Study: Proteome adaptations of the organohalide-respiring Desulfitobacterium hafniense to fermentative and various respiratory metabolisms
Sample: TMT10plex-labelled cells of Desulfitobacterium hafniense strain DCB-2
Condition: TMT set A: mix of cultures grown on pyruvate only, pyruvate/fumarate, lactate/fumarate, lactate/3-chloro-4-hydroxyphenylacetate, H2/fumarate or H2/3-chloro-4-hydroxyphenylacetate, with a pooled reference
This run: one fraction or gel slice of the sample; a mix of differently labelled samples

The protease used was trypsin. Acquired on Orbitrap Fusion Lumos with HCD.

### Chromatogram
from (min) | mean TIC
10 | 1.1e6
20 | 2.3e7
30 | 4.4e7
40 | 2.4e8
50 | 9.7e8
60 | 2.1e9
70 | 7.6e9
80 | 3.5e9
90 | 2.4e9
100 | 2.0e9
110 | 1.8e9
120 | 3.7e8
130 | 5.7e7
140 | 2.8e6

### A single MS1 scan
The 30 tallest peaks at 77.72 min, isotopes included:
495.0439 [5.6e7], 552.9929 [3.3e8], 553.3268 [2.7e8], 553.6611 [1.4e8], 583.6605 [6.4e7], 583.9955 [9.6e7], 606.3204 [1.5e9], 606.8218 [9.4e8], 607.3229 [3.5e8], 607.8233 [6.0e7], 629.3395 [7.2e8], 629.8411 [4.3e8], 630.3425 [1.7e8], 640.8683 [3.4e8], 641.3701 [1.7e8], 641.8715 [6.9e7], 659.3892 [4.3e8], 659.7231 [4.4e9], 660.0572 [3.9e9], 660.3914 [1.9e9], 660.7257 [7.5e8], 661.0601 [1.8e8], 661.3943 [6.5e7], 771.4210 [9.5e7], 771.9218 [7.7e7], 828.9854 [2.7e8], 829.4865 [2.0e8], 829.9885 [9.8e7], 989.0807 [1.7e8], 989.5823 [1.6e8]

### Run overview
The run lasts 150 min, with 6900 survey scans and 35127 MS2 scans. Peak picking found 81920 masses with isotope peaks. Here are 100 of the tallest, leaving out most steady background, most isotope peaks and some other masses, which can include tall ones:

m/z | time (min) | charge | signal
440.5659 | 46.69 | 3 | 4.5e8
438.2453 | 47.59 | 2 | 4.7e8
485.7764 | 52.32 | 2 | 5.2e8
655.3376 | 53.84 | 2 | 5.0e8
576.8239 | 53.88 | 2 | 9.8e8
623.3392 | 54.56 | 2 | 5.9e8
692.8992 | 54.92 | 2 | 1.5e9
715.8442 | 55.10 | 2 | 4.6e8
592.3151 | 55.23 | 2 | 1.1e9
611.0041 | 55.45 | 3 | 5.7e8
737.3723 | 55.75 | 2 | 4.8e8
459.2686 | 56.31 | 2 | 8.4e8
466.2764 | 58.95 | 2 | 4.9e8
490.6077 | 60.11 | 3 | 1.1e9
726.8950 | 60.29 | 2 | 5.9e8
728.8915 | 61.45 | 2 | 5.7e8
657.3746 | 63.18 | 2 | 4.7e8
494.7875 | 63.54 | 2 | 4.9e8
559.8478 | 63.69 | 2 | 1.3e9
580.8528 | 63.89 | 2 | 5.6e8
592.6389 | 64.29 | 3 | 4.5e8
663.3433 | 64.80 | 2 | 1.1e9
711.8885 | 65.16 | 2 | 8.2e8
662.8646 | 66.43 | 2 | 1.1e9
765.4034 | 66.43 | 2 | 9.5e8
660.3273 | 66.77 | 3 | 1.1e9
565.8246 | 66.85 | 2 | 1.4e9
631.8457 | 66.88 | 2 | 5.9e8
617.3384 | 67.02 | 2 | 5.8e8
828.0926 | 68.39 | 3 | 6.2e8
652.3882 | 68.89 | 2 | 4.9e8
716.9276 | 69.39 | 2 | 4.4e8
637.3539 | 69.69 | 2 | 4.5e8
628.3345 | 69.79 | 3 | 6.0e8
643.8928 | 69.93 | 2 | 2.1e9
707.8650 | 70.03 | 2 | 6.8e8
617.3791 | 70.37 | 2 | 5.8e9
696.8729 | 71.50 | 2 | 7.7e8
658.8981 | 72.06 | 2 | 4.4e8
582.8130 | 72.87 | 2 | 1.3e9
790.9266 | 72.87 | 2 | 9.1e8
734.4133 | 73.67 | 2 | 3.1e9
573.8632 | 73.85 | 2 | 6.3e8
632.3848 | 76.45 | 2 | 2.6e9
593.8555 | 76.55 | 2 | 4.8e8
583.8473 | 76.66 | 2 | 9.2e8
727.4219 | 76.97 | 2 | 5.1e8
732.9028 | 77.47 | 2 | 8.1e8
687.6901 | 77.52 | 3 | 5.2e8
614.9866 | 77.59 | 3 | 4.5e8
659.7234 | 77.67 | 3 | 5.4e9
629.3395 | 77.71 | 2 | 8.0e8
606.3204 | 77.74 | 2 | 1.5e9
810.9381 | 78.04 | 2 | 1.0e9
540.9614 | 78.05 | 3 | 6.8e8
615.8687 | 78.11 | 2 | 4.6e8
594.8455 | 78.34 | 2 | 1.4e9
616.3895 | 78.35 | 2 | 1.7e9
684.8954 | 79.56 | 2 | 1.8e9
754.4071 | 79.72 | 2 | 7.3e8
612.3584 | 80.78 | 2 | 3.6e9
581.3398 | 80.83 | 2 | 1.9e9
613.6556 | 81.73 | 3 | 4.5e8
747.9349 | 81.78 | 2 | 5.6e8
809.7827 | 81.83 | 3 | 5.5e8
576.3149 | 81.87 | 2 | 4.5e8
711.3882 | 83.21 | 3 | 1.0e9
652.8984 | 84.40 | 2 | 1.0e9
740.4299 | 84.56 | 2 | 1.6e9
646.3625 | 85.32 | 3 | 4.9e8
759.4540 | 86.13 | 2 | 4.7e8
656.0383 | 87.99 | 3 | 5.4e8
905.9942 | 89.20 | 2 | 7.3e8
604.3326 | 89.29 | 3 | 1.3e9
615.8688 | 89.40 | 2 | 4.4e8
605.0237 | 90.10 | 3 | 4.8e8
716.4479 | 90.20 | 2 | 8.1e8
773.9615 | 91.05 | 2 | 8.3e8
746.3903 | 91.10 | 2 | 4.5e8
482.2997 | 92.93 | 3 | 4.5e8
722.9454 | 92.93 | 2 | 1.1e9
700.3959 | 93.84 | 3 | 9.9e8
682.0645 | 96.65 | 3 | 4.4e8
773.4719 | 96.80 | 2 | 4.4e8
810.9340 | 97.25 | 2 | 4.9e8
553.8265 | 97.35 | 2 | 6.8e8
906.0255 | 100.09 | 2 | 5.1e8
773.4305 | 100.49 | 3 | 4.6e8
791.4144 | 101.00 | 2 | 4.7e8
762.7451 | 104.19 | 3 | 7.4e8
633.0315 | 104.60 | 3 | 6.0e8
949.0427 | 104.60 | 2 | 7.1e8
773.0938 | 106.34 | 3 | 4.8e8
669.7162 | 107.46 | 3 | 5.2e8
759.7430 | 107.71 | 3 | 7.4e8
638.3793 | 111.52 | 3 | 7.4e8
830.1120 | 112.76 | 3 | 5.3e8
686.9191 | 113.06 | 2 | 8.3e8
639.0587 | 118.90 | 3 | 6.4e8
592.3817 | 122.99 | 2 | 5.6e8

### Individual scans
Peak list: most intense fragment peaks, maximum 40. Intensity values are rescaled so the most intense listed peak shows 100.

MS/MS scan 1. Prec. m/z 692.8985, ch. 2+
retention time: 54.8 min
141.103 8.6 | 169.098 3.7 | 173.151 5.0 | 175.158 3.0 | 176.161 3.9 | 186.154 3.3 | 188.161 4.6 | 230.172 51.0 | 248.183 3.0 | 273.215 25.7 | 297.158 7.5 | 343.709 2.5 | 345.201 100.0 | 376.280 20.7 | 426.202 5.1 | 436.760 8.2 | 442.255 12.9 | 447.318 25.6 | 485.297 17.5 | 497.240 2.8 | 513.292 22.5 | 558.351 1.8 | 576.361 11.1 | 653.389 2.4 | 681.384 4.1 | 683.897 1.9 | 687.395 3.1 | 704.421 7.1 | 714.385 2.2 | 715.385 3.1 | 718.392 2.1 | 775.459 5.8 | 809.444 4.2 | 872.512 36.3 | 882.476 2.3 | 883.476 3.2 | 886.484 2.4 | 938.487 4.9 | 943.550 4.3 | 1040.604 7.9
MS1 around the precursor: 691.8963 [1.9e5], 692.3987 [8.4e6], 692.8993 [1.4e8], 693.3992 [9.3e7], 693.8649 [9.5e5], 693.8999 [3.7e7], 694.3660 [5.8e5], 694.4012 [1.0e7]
Peak assignments: 376.280: y1, 447.318: y2, 576.361: y3, 704.421: y4, 775.459: y5, 872.512: y6, 436.760: y6(2+), 943.550: y7, 1040.604: y8, 345.201: b1, 442.255: b2, 513.292: b3, 681.384: b5, 809.444: b6, 938.487: b7, 558.351: y3-H2O, 687.395: y4-NH3, 343.709: y4-H2O(2+), 485.297: a3, 653.389: a5, 683.897: precursor-H2O(2+), 141.103: internal-PA-CO, 169.098: internal-PA, 297.158: internal-PAQ, 426.202: internal-PAQE, 497.240: internal-PAQEA, 230.172: intact tag
Best hit: [TMT6plex]-DPAPAQEAK[TMT6plex] (confidence 99%)
From: Major membrane immunogen, membrane-anchored lipoprotein (Dhaf_1503, B8FP30)

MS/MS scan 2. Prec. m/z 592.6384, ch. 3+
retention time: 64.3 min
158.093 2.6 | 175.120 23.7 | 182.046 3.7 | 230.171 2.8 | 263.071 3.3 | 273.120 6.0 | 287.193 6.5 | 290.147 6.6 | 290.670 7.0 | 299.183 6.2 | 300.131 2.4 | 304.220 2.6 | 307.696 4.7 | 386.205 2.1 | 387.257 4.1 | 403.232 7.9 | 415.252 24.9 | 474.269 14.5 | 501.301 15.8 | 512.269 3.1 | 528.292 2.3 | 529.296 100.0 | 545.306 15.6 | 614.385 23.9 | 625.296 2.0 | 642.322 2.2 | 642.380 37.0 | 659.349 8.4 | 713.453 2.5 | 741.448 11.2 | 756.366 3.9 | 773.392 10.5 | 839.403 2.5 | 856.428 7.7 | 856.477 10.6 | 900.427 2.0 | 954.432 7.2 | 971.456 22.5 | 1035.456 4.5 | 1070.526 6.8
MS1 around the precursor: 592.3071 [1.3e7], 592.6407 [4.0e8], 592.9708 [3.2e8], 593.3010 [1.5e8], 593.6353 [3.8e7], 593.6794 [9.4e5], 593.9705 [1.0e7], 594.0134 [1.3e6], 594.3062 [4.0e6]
Peak assignments: 175.120: y1, 290.147: y2, 403.232: y3, 474.269: y4, 545.306: y5, 659.349: y6, 773.392: y7, 1035.456: y9, 287.193: b1, 415.252: b2, 529.296: b3, 642.380: b4, 741.448: b5, 856.477: b6, 158.093: y1-NH3, 273.120: y2-NH3, 386.205: y3-NH3, 642.322: y6-NH3, 756.366: y7-NH3, 856.428: y8-CH4SO, 971.456: y9-CH4SO, 1070.526: y10-CH4SO, 512.269: b3-NH3, 387.257: a2, 501.301: a3, 614.385: a4, 713.453: a5, 263.071: internal-DM[Oxidation], 300.131: internal-NNA, 230.171: intact tag
Best hit: [TMT6plex]-GQNIVDM[Oxidation]NNAAIDR (confidence 99%)
From: Pyruvate:ferredoxin oxidoreductase (Dhaf_0054, B8FY18)

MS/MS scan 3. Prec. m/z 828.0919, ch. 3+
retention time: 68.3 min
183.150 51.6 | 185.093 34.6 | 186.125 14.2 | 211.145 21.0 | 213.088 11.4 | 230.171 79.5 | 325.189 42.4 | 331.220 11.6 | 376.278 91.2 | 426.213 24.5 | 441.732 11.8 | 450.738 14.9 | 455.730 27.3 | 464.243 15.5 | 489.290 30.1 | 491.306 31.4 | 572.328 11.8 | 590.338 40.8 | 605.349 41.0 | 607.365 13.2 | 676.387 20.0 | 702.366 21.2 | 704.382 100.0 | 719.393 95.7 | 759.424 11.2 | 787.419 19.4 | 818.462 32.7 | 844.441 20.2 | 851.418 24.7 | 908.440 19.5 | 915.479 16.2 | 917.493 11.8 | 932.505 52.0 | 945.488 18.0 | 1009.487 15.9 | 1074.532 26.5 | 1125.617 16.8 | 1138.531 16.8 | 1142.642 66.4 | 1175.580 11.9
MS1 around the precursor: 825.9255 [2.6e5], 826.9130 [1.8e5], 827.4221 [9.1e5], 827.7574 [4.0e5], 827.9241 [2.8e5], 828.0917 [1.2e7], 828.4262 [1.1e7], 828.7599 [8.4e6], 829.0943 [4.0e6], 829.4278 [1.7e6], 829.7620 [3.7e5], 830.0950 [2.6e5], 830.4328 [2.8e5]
Peak assignments: 376.278: y1, 491.306: y2, 605.349: y3, 719.393: y4, 818.462: y5, 932.505: y6, 1142.642: y8, 331.220: b1, 489.290: b3, 590.338: b4, 704.382: b5, 851.418: b6, 908.440: b7, 1009.487: b8, 1138.531: b9, 702.366: y4-NH3, 915.479: y6-NH3, 1125.617: y8-NH3, 572.328: b4-H2O, 787.419: b6-CH4SO, 844.441: b7-CH4SO, 945.488: b8-CH4SO, 1074.532: b9-CH4SO, 1175.580: b10-CH4SO, 676.387: a5, 183.150: internal-PI-CO, 211.145: internal-PI, 325.189: internal-PIN, 230.171: intact tag
Best hit: [TMT6plex]-TGTTNM[Oxidation]GTETTPINVNNDK[TMT6plex] (confidence 99%)
From: Putative cell wall binding repeat 2-containing protein (Dhaf_4483, B8FWI6)

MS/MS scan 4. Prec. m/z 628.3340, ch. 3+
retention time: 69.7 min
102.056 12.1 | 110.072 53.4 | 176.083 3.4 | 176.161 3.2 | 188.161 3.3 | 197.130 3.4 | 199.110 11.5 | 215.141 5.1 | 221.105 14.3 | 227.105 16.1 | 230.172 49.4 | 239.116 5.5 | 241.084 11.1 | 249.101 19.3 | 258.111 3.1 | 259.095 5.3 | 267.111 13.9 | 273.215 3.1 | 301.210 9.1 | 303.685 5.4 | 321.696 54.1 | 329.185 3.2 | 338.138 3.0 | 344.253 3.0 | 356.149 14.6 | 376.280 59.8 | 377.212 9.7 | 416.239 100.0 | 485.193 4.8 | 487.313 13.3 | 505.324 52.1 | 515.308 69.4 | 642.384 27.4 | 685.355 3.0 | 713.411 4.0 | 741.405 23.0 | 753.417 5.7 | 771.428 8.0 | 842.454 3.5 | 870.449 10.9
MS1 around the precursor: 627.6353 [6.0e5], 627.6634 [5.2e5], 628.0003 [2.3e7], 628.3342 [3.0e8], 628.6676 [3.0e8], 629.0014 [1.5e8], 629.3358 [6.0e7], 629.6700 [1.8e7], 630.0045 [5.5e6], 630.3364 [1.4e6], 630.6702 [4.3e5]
Peak assignments: 376.280: y1, 505.324: y2, 642.384: y3, 321.696: y3(2+), 771.428: y4, 301.210: b1, 416.239: b2, 515.308: b3, 741.405: b5, 870.449: b6, 753.417: y4-H2O, 377.212: y4-H2O(2+), 273.215: a1, 487.313: a3, 713.411: a5, 842.454: a6, 197.130: internal-VP, 199.110: internal-PE-CO, 227.105: internal-PE, 239.116: internal-EH-CO, 241.084: internal-EE-H2O, 249.101: internal-EH-H2O, 259.095: internal-EE, 267.111: internal-EH, 338.138: internal-PEE-H2O, 356.149: internal-PEE, 485.193: internal-PEEE, 102.056: imm. E, 110.072: imm. H, 230.172: intact tag
Best hit: [TMT6plex]-ADVPEEELEHEK[TMT6plex] (confidence 99%)
From: Elongation factor Ts (tsf, B8FRG4)

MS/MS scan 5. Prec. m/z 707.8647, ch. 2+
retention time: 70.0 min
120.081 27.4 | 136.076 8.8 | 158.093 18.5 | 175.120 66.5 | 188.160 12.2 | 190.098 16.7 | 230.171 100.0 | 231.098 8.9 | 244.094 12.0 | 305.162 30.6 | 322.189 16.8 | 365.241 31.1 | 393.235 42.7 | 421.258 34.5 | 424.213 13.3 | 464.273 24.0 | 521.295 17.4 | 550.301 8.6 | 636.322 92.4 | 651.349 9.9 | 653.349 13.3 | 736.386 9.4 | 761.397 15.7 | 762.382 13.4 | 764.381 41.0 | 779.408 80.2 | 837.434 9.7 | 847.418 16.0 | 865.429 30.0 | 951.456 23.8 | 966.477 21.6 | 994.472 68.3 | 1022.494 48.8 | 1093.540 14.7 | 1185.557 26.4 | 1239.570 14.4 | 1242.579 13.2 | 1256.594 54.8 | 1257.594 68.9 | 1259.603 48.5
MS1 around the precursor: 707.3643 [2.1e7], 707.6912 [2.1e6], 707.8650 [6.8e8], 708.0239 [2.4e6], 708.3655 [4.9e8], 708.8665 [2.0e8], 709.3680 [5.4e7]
Peak assignments: 175.120: y1, 322.189: y2, 421.258: y3, 550.301: y4, 651.349: y5, 779.408: y6, 951.456: y8, 1022.494: y9, 393.235: b1, 464.273: b2, 521.295: b3, 636.322: b4, 764.381: b5, 865.429: b6, 994.472: b7, 1093.540: b8, 158.093: y1-NH3, 305.162: y2-NH3, 761.397: y6-H2O, 762.382: y6-NH3, 847.418: b6-H2O, 365.241: a1, 736.386: a5, 837.434: a6, 966.477: a7, 231.098: internal-TE, 244.094: internal-DQ, 120.081: imm. F, 136.076: imm. Y, 230.171: intact tag
Best hit: [TMT6plex]-YAGDQTEVFR (confidence 99%)
From: Rubrerythrin (Dhaf_0382, B8G1S6)

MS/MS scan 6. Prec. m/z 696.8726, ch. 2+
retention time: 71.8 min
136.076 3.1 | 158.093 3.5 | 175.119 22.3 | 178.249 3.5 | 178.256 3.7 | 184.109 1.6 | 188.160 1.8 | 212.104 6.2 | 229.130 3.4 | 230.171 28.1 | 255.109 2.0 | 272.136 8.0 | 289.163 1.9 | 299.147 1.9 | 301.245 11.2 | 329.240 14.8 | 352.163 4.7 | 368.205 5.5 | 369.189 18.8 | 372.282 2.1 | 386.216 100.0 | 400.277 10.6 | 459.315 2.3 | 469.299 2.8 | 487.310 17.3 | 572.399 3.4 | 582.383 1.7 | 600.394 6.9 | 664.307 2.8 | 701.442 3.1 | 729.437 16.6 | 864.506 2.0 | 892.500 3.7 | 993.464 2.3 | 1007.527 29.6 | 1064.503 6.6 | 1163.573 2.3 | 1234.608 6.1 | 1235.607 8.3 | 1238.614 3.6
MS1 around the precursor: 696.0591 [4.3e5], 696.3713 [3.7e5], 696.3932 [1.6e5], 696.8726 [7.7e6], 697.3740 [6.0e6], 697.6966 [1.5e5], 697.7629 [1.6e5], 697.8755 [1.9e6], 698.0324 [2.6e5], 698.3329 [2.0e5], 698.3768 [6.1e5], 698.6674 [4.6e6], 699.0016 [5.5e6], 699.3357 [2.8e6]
Peak assignments: 175.119: y1, 289.163: y2, 386.216: y3, 664.307: y5, 993.464: y8, 1064.503: y9, 329.240: b1, 400.277: b2, 487.310: b3, 600.394: b4, 729.437: b5, 892.500: b6, 1007.527: b7, 158.093: y1-NH3, 272.136: y2-NH3, 368.205: y3-H2O, 369.189: y3-NH3, 469.299: b3-H2O, 582.383: b4-H2O, 301.245: a1, 372.282: a2, 459.315: a3, 572.399: a4, 701.442: a5, 864.506: a6, 184.109: internal-PN-CO, 212.104: internal-PN, 136.076: imm. Y, 230.171: intact tag
Best hit: [TMT6plex]-VASIEYDPNR (confidence 99%)
From: Large ribosomal subunit protein uL2 (rplB, B8G1W9)

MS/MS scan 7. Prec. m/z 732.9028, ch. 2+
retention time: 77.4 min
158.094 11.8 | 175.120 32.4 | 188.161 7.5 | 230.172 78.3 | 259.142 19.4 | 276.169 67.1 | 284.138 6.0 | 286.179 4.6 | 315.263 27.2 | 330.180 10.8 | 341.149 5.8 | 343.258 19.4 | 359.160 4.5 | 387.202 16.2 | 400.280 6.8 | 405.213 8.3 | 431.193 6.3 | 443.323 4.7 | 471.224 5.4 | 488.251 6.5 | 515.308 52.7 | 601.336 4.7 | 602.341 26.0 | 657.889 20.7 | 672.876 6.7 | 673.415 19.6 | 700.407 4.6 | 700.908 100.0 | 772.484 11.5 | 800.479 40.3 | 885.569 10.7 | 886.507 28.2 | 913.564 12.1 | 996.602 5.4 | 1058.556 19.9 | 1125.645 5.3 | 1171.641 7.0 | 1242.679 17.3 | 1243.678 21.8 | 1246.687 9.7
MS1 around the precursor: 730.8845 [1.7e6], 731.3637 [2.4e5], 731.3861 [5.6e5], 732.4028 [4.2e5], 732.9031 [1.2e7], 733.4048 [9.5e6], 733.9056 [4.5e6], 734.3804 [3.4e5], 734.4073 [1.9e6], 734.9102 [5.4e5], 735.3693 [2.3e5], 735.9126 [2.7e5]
Peak assignments: 175.120: y1, 276.169: y2, 405.213: y3, 343.258: b1, 400.280: b2, 515.308: b3, 602.341: b4, 800.479: b6, 913.564: b7, 158.094: y1-NH3, 259.142: y2-NH3, 387.202: y3-H2O, 488.251: y4-CH4SO, 601.336: y5-CH4SO, 700.407: y6-CH4SO, 886.507: y8-CH4SO, 1058.556: y10-CH4SO, 996.602: b8-CH4SO, 1125.645: b9-CH4SO, 1171.641: b9-H2O, 315.263: a1, 772.484: a6, 885.569: a7, 700.908: precursor-CH4SO(2+), 286.179: internal-SVV, 359.160: internal-GDSV, 230.172: intact tag
Best hit: [TMT6plex]-IGDSVVIM[Oxidation]ETR (confidence 99%)
From: Small ribosomal subunit protein uS17 (rpsQ, B8G1X5)

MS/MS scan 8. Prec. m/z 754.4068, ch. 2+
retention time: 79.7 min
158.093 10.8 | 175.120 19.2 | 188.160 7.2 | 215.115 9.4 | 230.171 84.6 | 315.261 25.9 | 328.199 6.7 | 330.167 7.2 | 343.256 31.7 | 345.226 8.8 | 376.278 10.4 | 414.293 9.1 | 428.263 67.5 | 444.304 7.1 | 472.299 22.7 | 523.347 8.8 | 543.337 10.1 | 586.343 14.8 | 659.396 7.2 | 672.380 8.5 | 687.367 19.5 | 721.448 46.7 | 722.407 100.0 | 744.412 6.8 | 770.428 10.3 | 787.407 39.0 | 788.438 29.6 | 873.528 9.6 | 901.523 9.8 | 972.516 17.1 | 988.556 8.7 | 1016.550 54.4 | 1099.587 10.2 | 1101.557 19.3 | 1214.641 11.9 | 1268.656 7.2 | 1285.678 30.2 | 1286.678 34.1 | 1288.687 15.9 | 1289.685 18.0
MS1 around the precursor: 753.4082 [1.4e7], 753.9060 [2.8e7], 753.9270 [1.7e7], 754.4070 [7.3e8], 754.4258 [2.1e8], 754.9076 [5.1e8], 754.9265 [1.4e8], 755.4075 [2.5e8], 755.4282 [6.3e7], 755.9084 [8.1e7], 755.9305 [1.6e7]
Peak assignments: 175.120: y1, 345.226: y3, 343.256: b1, 472.299: b2, 586.343: b3, 788.438: b5, 901.523: b6, 1016.550: b7, 158.093: y1-NH3, 215.115: y2-NH3, 328.199: y3-NH3, 428.263: y4-CH4SO, 972.516: y9-CH4SO, 1101.557: y10-CH4SO, 770.428: b5-H2O, 1099.587: b8-CH4SO, 315.261: a1, 444.304: a2, 873.528: a6, 988.556: a7, 722.407: precursor-CH4SO(2+), 330.167: internal-TID, 230.171: intact tag
Best hit: [TMT6plex]-LENTTIDM[Oxidation]LGR (confidence 99%)
From: Chaperonin GroEL (groEL, B8FNT7)
Further peaks fit a co-eluting peptide: [TMT6plex]-LAEEDPTFK[TMT6plex] [z=2] - 376.278: y1, 414.293: b2, 523.347: y2, 543.337: b3, 672.380: b4, 721.448: y4, 787.407: b5

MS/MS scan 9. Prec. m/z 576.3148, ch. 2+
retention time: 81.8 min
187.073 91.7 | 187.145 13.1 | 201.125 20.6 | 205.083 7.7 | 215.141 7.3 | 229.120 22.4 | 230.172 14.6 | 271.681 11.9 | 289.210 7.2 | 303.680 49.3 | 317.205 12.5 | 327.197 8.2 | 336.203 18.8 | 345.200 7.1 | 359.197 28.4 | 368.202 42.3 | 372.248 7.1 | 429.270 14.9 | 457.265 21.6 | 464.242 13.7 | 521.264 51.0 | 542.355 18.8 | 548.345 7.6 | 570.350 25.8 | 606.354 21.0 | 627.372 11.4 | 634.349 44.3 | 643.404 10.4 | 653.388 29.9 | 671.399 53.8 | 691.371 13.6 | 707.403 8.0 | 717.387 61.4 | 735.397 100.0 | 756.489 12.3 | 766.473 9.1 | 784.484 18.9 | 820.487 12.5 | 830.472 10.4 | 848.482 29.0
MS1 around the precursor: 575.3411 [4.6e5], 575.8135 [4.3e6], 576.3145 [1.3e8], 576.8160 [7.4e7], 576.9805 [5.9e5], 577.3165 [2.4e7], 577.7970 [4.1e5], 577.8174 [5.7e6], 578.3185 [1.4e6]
Peak assignments: 205.083: y2, 317.205: b1, 464.242: b2, 521.264: b3, 634.349: b4, 735.397: b5, 848.482: b6, 187.073: y2-H2O, 457.265: b3-CH4SO, 570.350: b4-CH4SO, 671.399: b5-CH4SO, 717.387: b5-H2O, 784.484: b6-CH4SO, 830.472: b6-H2O, 289.210: a1, 606.354: a4, 707.403: a5, 820.487: a6, 187.145: internal-IT-CO, 201.125: internal-VE-CO, 215.141: internal-IT, 229.120: internal-VE, 230.172: intact tag
Best hit: [TMT6plex]-SM[Oxidation]GITIVEG (confidence 99%)
From: Large ribosomal subunit protein uL11 (rplK, B8G1V0)

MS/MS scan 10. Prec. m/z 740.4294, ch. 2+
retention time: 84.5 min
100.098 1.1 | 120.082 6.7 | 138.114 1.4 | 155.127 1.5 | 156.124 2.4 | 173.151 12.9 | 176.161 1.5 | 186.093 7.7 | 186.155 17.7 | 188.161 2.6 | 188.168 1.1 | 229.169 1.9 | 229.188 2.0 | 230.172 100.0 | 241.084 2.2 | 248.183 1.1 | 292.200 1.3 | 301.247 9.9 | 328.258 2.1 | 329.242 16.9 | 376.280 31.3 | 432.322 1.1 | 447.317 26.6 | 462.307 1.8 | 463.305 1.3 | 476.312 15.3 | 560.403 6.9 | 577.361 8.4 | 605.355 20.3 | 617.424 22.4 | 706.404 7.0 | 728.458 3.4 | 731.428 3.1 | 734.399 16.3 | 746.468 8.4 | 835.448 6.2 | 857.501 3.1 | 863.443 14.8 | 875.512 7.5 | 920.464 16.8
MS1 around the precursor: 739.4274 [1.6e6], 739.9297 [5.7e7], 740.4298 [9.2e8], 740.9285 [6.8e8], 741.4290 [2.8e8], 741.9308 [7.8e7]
Peak assignments: 376.280: y1, 447.317: y2, 560.403: y3, 617.424: y4, 746.468: y5, 875.512: y6, 329.242: b1, 476.312: b2, 605.355: b3, 734.399: b4, 863.443: b5, 920.464: b6, 728.458: y5-H2O, 857.501: y6-H2O, 301.247: a1, 577.361: a3, 706.404: a4, 835.448: a5, 731.428: precursor-H2O(2+), 120.082: imm. F, 230.172: intact tag
Best hit: [TMT6plex]-VFEEEGLAK[TMT6plex] (confidence 99%)
From: Citryl-CoA lyase (Dhaf_3086, B8G048)

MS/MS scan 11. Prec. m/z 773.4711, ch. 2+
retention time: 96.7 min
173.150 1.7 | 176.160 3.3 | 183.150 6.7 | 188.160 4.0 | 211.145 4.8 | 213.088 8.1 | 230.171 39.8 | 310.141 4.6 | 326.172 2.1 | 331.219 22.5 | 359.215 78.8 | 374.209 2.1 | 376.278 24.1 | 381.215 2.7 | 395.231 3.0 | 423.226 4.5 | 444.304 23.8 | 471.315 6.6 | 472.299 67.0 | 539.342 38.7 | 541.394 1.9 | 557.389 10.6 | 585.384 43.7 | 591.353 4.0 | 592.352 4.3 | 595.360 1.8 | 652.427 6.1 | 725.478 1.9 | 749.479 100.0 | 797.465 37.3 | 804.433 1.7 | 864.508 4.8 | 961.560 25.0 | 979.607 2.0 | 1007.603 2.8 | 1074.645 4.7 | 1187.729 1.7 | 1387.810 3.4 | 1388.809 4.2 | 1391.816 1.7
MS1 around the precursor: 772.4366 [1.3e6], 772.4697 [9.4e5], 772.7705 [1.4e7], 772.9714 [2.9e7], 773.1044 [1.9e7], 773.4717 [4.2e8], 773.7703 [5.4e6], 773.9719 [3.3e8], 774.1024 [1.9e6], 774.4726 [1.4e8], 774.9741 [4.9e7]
Peak assignments: 376.278: y1, 539.342: y2, 652.427: y3, 749.479: y4, 864.508: y5, 961.560: y6, 1074.645: y7, 1187.729: y8, 359.215: b1, 472.299: b2, 585.384: b3, 797.465: b5, 1007.603: b7, 331.219: a1, 444.304: a2, 557.389: a3, 979.607: a7, 183.150: internal-LP-CO, 211.145: internal-LP, 213.088: internal-PD, 310.141: internal-PDP, 326.172: internal-LPD, 374.209: internal-PIY, 423.226: internal-LPDP, 230.171: intact tag
Best hit: [TMT6plex]-EILPDPIYK[TMT6plex] (confidence 99%)
From: Small ribosomal subunit protein uS7 (rpsG, B8G1W2)

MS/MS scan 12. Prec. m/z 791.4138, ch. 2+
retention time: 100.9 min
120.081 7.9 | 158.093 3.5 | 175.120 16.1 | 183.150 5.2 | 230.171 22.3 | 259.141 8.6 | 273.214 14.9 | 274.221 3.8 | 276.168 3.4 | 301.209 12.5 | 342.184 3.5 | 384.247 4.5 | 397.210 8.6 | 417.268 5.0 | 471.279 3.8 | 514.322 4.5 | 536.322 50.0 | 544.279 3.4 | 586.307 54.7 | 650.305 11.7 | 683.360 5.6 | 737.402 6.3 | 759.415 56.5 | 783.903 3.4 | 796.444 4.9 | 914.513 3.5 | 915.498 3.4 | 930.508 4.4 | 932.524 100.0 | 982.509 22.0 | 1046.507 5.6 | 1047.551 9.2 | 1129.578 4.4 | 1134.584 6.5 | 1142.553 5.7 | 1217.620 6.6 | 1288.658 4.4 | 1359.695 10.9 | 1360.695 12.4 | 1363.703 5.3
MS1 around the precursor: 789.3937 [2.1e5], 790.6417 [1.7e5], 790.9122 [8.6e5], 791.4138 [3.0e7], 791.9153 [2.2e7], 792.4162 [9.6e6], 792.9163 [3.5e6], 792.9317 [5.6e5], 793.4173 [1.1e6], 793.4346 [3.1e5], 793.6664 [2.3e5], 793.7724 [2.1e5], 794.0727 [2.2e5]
Peak assignments: 175.120: y1, 276.168: y2, 536.322: y4, 932.524: y8, 1047.551: y9, 1134.584: y10, 301.209: b1, 650.305: b4, 1046.507: b8, 158.093: y1-NH3, 259.141: y2-NH3, 914.513: y8-H2O, 915.498: y8-NH3, 1217.620: y11-CH4SO, 384.247: b2-CH4SO, 471.279: b3-CH4SO, 586.307: b4-CH4SO, 683.360: b5-CH4SO, 796.444: b6-CH4SO, 982.509: b8-CH4SO, 1129.578: b9-CH4SO, 1288.658: b10-H2O, 273.214: a1, 759.415: precursor-CH4SO(2+), 397.210: internal-DPIA, 544.279: internal-PIADF, 120.081: imm. F, 230.171: intact tag
Best hit: [TMT6plex]-AM[Oxidation]SDPIADFLTR (confidence 99%)
From: Small ribosomal subunit protein uS8 (rpsH, B8G1Y0)

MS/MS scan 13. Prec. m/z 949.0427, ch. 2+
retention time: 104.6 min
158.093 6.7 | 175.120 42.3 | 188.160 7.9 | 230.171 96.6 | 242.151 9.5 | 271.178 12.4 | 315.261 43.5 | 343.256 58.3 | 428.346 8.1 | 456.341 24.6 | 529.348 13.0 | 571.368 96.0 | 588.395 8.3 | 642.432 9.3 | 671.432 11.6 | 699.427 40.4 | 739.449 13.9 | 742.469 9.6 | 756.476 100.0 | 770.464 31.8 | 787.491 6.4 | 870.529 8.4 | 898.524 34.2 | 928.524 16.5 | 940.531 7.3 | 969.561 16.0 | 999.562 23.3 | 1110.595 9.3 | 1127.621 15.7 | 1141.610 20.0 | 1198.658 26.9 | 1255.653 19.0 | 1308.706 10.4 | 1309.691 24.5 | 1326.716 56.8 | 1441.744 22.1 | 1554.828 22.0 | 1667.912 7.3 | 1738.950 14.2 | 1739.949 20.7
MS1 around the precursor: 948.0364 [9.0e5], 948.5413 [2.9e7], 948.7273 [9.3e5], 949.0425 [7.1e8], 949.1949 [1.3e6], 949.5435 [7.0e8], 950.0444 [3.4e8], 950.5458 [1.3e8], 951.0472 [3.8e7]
Peak assignments: 175.120: y1, 529.348: y5, 642.432: y6, 756.476: y7, 928.524: y9, 999.562: y10, 1127.621: y11, 1198.658: y12, 1326.716: y13, 1441.744: y14, 1554.828: y15, 343.256: b1, 456.341: b2, 571.368: b3, 699.427: b4, 770.464: b5, 898.524: b6, 969.561: b7, 1141.610: b9, 1255.653: b10, 158.093: y1-NH3, 271.178: y2-NH3, 739.449: y7-NH3, 1110.595: y11-NH3, 1308.706: y13-H2O, 1309.691: y13-NH3, 315.261: a1, 428.346: a2, 671.432: a4, 742.469: a5, 870.529: a6, 940.531: precursor-NH3(2+), 242.151: internal-IGA, 230.171: intact tag
Best hit: [TMT6plex]-LLDQAQAGDNIGALLR (confidence 99%)
From: Elongation factor Tu (tuf, B8G1W4)

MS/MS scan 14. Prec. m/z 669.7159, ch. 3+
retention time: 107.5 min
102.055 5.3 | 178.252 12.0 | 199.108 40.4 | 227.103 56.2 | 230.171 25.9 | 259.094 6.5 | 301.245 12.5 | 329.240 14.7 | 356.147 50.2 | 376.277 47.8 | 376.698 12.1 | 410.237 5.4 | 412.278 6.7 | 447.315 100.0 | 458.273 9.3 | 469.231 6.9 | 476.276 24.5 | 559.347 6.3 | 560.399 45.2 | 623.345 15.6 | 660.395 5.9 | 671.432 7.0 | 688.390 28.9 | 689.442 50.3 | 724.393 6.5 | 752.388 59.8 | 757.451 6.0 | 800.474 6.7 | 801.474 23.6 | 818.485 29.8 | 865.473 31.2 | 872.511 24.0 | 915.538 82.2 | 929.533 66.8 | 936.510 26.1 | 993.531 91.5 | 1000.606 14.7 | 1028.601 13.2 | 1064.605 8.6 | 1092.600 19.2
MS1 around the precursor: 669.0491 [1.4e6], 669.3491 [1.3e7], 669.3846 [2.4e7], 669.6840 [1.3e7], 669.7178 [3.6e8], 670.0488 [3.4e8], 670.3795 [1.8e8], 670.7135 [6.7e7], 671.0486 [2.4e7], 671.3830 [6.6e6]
Peak assignments: 376.277: y1, 447.315: y2, 560.399: y3, 689.442: y4, 818.485: y5, 915.538: y6, 458.273: y6(2+), 329.240: b1, 476.276: b2, 623.345: b3, 752.388: b4, 865.473: b5, 936.510: b6, 993.531: b7, 1092.600: b8, 671.432: y4-H2O, 800.474: y5-H2O, 412.278: b2-CH4SO, 559.347: b3-CH4SO, 688.390: b4-CH4SO, 801.474: b5-CH4SO, 872.511: b6-CH4SO, 929.533: b7-CH4SO, 1028.601: b8-CH4SO, 301.245: a1, 724.393: a4, 1064.605: a8, 199.108: internal-PE-CO, 227.103: internal-PE, 259.094: internal-EE, 356.147: internal-PEE, 469.231: internal-PEEI, 102.055: imm. E, 230.171: intact tag
Best hit: [TMT6plex]-VM[Oxidation]FELAGVPEEIAK[TMT6plex] (confidence 99%)
From: Large ribosomal subunit protein uL16 (rplP, B8G1X3)

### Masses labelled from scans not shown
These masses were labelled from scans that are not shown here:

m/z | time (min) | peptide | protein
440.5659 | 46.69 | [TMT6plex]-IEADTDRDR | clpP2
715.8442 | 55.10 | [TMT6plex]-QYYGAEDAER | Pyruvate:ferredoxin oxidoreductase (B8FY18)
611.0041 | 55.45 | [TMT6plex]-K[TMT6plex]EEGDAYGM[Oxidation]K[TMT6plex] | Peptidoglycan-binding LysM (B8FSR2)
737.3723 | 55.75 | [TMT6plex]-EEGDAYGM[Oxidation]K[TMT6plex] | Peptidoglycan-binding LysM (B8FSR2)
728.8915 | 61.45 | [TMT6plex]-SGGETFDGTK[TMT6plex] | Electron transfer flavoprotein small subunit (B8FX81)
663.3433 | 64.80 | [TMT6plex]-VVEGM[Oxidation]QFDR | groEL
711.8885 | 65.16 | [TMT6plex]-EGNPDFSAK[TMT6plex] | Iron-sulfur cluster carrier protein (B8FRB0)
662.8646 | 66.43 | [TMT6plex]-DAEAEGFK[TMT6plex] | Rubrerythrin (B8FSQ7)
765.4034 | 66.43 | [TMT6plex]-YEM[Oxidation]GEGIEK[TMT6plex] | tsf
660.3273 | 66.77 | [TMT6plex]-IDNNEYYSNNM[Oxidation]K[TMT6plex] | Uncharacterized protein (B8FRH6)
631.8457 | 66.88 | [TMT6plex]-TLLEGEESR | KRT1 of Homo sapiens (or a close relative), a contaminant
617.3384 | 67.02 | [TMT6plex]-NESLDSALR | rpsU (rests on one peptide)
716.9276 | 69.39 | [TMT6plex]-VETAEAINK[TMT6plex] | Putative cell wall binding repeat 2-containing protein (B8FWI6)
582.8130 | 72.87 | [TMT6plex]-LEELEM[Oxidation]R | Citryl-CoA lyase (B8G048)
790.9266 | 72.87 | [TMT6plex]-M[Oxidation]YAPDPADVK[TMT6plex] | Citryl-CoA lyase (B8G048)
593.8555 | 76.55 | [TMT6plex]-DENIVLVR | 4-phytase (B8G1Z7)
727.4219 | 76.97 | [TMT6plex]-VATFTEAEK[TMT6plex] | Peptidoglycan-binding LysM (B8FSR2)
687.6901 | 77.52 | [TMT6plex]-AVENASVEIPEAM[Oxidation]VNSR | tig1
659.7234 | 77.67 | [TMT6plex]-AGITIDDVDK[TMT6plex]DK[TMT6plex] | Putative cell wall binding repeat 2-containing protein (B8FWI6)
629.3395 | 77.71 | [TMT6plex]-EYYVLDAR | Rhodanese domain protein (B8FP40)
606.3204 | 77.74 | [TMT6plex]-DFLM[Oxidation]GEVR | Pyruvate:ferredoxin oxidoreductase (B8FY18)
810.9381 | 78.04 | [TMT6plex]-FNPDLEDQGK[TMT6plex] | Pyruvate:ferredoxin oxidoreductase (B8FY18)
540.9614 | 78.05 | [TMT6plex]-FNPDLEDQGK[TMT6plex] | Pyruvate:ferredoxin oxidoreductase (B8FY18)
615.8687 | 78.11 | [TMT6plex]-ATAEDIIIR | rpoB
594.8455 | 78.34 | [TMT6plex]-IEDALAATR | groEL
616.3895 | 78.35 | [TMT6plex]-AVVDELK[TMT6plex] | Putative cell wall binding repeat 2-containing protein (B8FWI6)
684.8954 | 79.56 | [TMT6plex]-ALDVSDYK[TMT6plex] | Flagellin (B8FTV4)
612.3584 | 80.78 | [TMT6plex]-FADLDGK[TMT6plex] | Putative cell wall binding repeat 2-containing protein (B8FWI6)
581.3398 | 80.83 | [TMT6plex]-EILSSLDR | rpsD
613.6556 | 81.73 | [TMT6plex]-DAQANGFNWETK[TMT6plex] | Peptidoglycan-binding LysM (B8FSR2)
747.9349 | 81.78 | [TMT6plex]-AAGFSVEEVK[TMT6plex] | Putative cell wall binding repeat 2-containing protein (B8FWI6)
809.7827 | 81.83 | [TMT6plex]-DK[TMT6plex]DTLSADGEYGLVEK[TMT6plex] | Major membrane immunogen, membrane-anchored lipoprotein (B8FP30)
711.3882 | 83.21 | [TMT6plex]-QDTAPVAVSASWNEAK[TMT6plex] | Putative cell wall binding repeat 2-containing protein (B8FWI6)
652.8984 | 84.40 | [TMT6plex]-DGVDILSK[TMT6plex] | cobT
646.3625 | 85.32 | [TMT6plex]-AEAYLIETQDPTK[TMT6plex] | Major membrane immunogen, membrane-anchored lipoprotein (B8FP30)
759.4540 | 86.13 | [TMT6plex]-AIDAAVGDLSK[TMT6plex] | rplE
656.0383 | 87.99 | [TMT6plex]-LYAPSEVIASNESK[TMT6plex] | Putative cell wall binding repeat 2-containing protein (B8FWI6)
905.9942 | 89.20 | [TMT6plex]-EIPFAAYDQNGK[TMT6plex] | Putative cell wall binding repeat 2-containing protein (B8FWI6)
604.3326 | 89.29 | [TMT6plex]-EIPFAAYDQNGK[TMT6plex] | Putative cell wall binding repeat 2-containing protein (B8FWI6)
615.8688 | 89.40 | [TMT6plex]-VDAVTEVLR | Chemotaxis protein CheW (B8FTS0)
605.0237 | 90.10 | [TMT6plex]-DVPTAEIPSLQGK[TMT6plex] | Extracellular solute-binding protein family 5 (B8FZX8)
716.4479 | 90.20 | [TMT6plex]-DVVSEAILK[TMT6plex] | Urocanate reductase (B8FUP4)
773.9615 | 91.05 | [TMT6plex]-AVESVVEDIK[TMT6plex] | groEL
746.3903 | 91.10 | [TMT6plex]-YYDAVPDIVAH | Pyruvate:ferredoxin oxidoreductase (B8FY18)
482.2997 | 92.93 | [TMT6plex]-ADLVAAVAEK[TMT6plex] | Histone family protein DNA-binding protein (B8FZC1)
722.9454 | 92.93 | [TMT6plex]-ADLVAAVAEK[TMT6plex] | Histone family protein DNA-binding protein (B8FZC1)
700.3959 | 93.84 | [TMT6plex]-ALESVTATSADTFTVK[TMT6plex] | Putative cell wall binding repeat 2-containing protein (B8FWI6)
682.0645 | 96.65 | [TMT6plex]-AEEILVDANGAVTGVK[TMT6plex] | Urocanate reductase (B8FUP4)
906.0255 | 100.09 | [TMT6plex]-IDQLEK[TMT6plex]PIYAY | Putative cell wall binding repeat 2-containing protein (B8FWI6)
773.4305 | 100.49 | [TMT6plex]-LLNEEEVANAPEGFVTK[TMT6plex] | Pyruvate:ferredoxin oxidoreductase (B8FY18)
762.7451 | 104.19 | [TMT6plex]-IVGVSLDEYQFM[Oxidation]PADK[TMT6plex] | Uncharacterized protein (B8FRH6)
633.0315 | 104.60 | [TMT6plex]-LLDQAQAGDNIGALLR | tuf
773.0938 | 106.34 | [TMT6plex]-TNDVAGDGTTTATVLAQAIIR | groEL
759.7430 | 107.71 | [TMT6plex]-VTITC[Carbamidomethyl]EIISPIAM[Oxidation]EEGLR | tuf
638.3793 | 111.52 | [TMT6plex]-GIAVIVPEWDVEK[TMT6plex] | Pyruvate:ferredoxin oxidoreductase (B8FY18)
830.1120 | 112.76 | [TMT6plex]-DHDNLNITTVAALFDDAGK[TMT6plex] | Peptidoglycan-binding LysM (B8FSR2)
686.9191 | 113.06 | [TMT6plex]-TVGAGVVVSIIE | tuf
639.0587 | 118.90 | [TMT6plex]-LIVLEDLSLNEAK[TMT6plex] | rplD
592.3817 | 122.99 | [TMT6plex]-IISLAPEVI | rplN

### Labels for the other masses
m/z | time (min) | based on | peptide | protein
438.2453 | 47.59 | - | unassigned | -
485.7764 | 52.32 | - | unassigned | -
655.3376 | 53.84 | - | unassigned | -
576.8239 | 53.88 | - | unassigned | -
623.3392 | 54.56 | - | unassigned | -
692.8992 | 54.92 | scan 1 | [TMT6plex]-DPAPAQEAK[TMT6plex] | Major membrane immunogen, membrane-anchored lipoprotein (B8FP30)
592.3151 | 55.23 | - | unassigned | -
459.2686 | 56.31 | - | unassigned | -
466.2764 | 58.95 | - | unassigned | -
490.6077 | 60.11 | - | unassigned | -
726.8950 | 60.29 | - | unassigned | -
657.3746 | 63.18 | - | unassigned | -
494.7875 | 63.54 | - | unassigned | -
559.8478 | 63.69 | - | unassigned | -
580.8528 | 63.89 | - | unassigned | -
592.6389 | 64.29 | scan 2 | [TMT6plex]-GQNIVDM[Oxidation]NNAAIDR | Pyruvate:ferredoxin oxidoreductase (B8FY18)
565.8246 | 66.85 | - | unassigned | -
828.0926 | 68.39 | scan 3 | [TMT6plex]-TGTTNM[Oxidation]GTETTPINVNNDK[TMT6plex] | Putative cell wall binding repeat 2-containing protein (B8FWI6)
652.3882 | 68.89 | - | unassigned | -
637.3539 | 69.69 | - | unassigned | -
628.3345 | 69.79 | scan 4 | [TMT6plex]-ADVPEEELEHEK[TMT6plex] | tsf
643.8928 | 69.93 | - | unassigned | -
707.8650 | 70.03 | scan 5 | [TMT6plex]-YAGDQTEVFR | Rubrerythrin (B8G1S6)
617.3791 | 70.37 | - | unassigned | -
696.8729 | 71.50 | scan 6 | [TMT6plex]-VASIEYDPNR | rplB
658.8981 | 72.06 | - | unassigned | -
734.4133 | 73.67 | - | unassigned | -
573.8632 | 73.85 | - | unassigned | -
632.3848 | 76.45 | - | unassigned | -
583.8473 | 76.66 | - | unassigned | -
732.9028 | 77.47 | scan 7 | [TMT6plex]-IGDSVVIM[Oxidation]ETR | rpsQ
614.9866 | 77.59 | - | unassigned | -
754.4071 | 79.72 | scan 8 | [TMT6plex]-LENTTIDM[Oxidation]LGR | groEL
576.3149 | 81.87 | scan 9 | [TMT6plex]-SM[Oxidation]GITIVEG | rplK
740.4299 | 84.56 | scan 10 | [TMT6plex]-VFEEEGLAK[TMT6plex] | Citryl-CoA lyase (B8G048)
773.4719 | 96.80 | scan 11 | [TMT6plex]-EILPDPIYK[TMT6plex] | rpsG
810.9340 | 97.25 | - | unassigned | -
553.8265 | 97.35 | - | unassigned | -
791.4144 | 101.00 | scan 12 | [TMT6plex]-AM[Oxidation]SDPIADFLTR | rpsH
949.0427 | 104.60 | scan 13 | [TMT6plex]-LLDQAQAGDNIGALLR | tuf
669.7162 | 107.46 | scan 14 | [TMT6plex]-VM[Oxidation]FELAGVPEEIAK[TMT6plex] | rplP

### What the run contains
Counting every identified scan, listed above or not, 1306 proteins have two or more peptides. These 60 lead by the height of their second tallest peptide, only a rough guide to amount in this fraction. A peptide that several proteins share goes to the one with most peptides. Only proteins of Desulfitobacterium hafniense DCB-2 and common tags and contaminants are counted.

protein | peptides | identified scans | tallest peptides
Putative cell wall binding repeat 2-containing protein (Dhaf_4483, B8FWI6) | 95 | 252 | 5.4e9 3.6e9 1.7e9
Citryl-CoA lyase (Dhaf_3086, B8G048) | 11 | 31 | 1.6e9 1.3e9 9.1e8
Chaperonin GroEL (groEL, B8FNT7) | 30 | 62 | 1.4e9 1.1e9 8.3e8
Uncharacterized protein (Dhaf_3720, B8FRH6) | 18 | 60 | 1.7e9 1.1e9 7.4e8
Pyruvate:ferredoxin oxidoreductase (Dhaf_0054, B8FY18) | 66 | 140 | 1.5e9 1.0e9 7.4e8
Elongation factor Tu (tuf, B8G1W4) | 23 | 67 | 8.3e8 7.4e8 7.1e8
Elongation factor Ts (tsf, B8FRG4) | 12 | 27 | 9.5e8 6.0e8 1.6e8
Major membrane immunogen, membrane-anchored lipoprotein (Dhaf_1503, B8FP30) | 26 | 61 | 1.5e9 5.5e8 4.9e8
Peptidoglycan-binding LysM (Dhaf_2242, B8FSR2) | 24 | 80 | 5.7e8 5.3e8 5.1e8
Urocanate reductase (Dhaf_4309, B8FUP4) | 31 | 70 | 8.1e8 4.4e8 4.0e8
Flagellin (Dhaf_4189, B8FTV4) | 31 | 64 | 1.8e9 4.0e8 3.8e8
Succinate--CoA ligase (ADP-forming) (Dhaf_3089, B8G051) | 11 | 22 | 4.1e8 3.9e8 2.2e8
Rhodanese domain protein (Dhaf_1513, B8FP40) | 12 | 15 | 8.0e8 3.9e8 2.6e8
DNA-directed RNA polymerase subunit alpha (rpoA, B8G1Z4) | 14 | 28 | 3.9e8 3.6e8 3.5e8
Carbon monoxide dehydrogenase (Dhaf_2798, B8FXA3) | 23 | 38 | 4.0e8 3.5e8 6.6e7
4Fe-4S ferredoxin-type domain-containing protein (Dhaf_3088, B8G050) | 4 | 5 | 4.3e8 3.4e8 1.2e7
Basic membrane lipoprotein (Dhaf_2259, B8FSS9) | 20 | 35 | 3.7e8 3.3e8 2.9e8
ATP synthase subunit alpha (atpA, B8FZ36) | 16 | 23 | 4.2e8 3.3e8 1.2e8
Extracellular solute-binding protein family 5 (Dhaf_3016, B8FZX8) | 12 | 30 | 4.8e8 3.2e8 3.0e8
CO dehydrogenase/acetyl-CoA synthase delta subunit, TIM barrel (Dhaf_2796, B8FXA1) | 14 | 22 | 4.3e8 3.2e8 1.3e8
Glutamate dehydrogenase (Dhaf_4852, B8G0B1) | 15 | 32 | 3.2e8 3.0e8 1.5e8
Trigger factor 1 (tig1, Q24SJ8) | 9 | 15 | 5.2e8 3.0e8 5.9e7
Rubrerythrin (Dhaf_2235, B8FSQ7) | 11 | 19 | 1.1e9 2.9e8 1.9e8
Elongation factor G (fusA, B8G1W3) | 28 | 54 | 2.9e8 2.7e8 2.0e8
ATP synthase subunit beta (atpD, B8FZ34) | 16 | 29 | 3.3e8 2.7e8 8.5e7
Small ribosomal subunit protein bS16 (rpsP, B8FRL6) | 5 | 10 | 3.2e8 2.6e8 1.6e7
Hydrogen:quinone oxidoreductase (Dhaf_2742, B8FWF6) | 20 | 39 | 4.1e8 2.5e8 2.2e8
Small ribosomal subunit protein bS6 (rpsF, B8G0J4) | 9 | 15 | 3.5e8 2.5e8 3.5e7
Large ribosomal subunit protein bL17 (rplQ, B8G1Z5) | 9 | 19 | 4.1e8 2.4e8 2.0e8
Iron-sulfur cluster carrier protein (Dhaf_1985, B8FRB0) | 15 | 27 | 8.2e8 2.3e8 1.9e8
Large ribosomal subunit protein uL5 (rplE, B8G1X8) | 9 | 17 | 4.7e8 2.3e8 1.6e8
NADH-quinone oxidoreductase subunit C (nuoC, B8FRK5) | 8 | 19 | 2.6e8 2.2e8 1.3e8
PRC-barrel domain-containing protein (Dhaf_3061, B8G023) | 8 | 14 | 4.1e8 2.2e8 8.5e6
Uncharacterized protein (Dhaf_4753, B8FYZ6) | 6 | 10 | 3.1e8 2.2e8 1.5e8
Protein translocase subunit SecA (secA, Q24MT3) | 18 | 26 | 2.1e8 2.1e8 1.5e8
Transcriptional regulator, MarR family (Dhaf_0324, B8G0X2) | 6 | 14 | 2.3e8 2.0e8 1.0e8
DNA-directed RNA polymerase subunit beta (rpoB, B8G1V8) | 35 | 50 | 4.6e8 1.9e8 1.6e8
DNA-directed RNA polymerase subunit beta' (rpoC, Q250N9) | 34 | 55 | 2.2e8 1.8e8 1.7e8
Ribonuclease Y (rny, Q24W62) | 15 | 24 | 1.9e8 1.8e8 8.6e7
Oxidoreductase FAD/NAD(P)-binding domain protein (Dhaf_3502, B8FQ59) | 11 | 19 | 2.0e8 1.8e8 4.9e7
Small ribosomal subunit protein uS7 (rpsG, B8G1W2) | 9 | 18 | 4.4e8 1.8e8 7.3e7
Small ribosomal subunit protein uS10 (rpsJ, B8G1W5) | 4 | 8 | 4.2e8 1.8e8 6.3e7
Small ribosomal subunit protein uS17 (rpsQ, B8G1X5) | 3 | 5 | 8.1e8 1.8e8 4.6e6
Aldehyde oxidase and xanthine dehydrogenase molybdopterin binding (Dhaf_3146, B8G1B6) | 30 | 59 | 2.8e8 1.7e8 1.6e8
Large ribosomal subunit protein bL12 (rplL, B8G1V3) | 6 | 12 | 2.0e8 1.7e8 1.5e8
Ribosome hibernation promoting factor (hpf, B8FYZ1) | 5 | 10 | 3.4e8 1.7e8 7.4e7
Malate dehydrogenase (Oxaloacetate-decarboxylating) (NADP(+)) (Dhaf_3085, B8G047) | 13 | 35 | 2.4e8 1.6e8 1.4e8
Keratin, type II cytoskeletal 1 (KRT1, P04264, Homo sapiens), a common contaminant | 19 | 33 | 5.9e8 1.6e8 1.0e8
Elongation factor G (Dhaf_2972, B8FYS2) | 20 | 32 | 1.9e8 1.6e8 8.4e7
Chaperone protein HtpG (htpG, Q24VT7) | 29 | 51 | 2.3e8 1.5e8 1.3e8
CO-methylating acetyl-CoA synthase (Dhaf_2797, B8FXA2) | 24 | 36 | 1.8e8 1.5e8 9.5e7
Electron transfer flavoprotein small subunit (Dhaf_2776, B8FX81) | 13 | 35 | 5.7e8 1.4e8 1.0e8
4-hydroxy-3-methylbut-2-enyl diphosphate reductase (ispH, B8G2Q3) | 17 | 26 | 3.4e8 1.4e8 3.4e7
Electron transfer flavoprotein alpha/beta-subunit (Dhaf_2775, B8FX80) | 11 | 26 | 2.5e8 1.4e8 6.7e7
Formate--tetrahydrofolate ligase 1 (fhs1, Q251P8) | 13 | 18 | 2.4e8 1.4e8 7.9e7
Small ribosomal subunit protein uS9 (rpsI, B8FW05) | 5 | 9 | 1.6e8 1.4e8 9.6e6
ABC transporter substrate-binding protein (Dhaf_4553, B8FWQ6) | 12 | 30 | 1.3e8 1.3e8 1.2e8
Polyribonucleotide nucleotidyltransferase (pnp, B8FR00) | 19 | 29 | 3.0e8 1.3e8 9.4e7
Serine--tRNA ligase (serS, B8FXX3) | 13 | 20 | 1.4e8 1.3e8 8.9e7
Large ribosomal subunit protein uL6 (rplF, B8G1Y1) | 8 | 13 | 2.7e8 1.3e8 4.0e7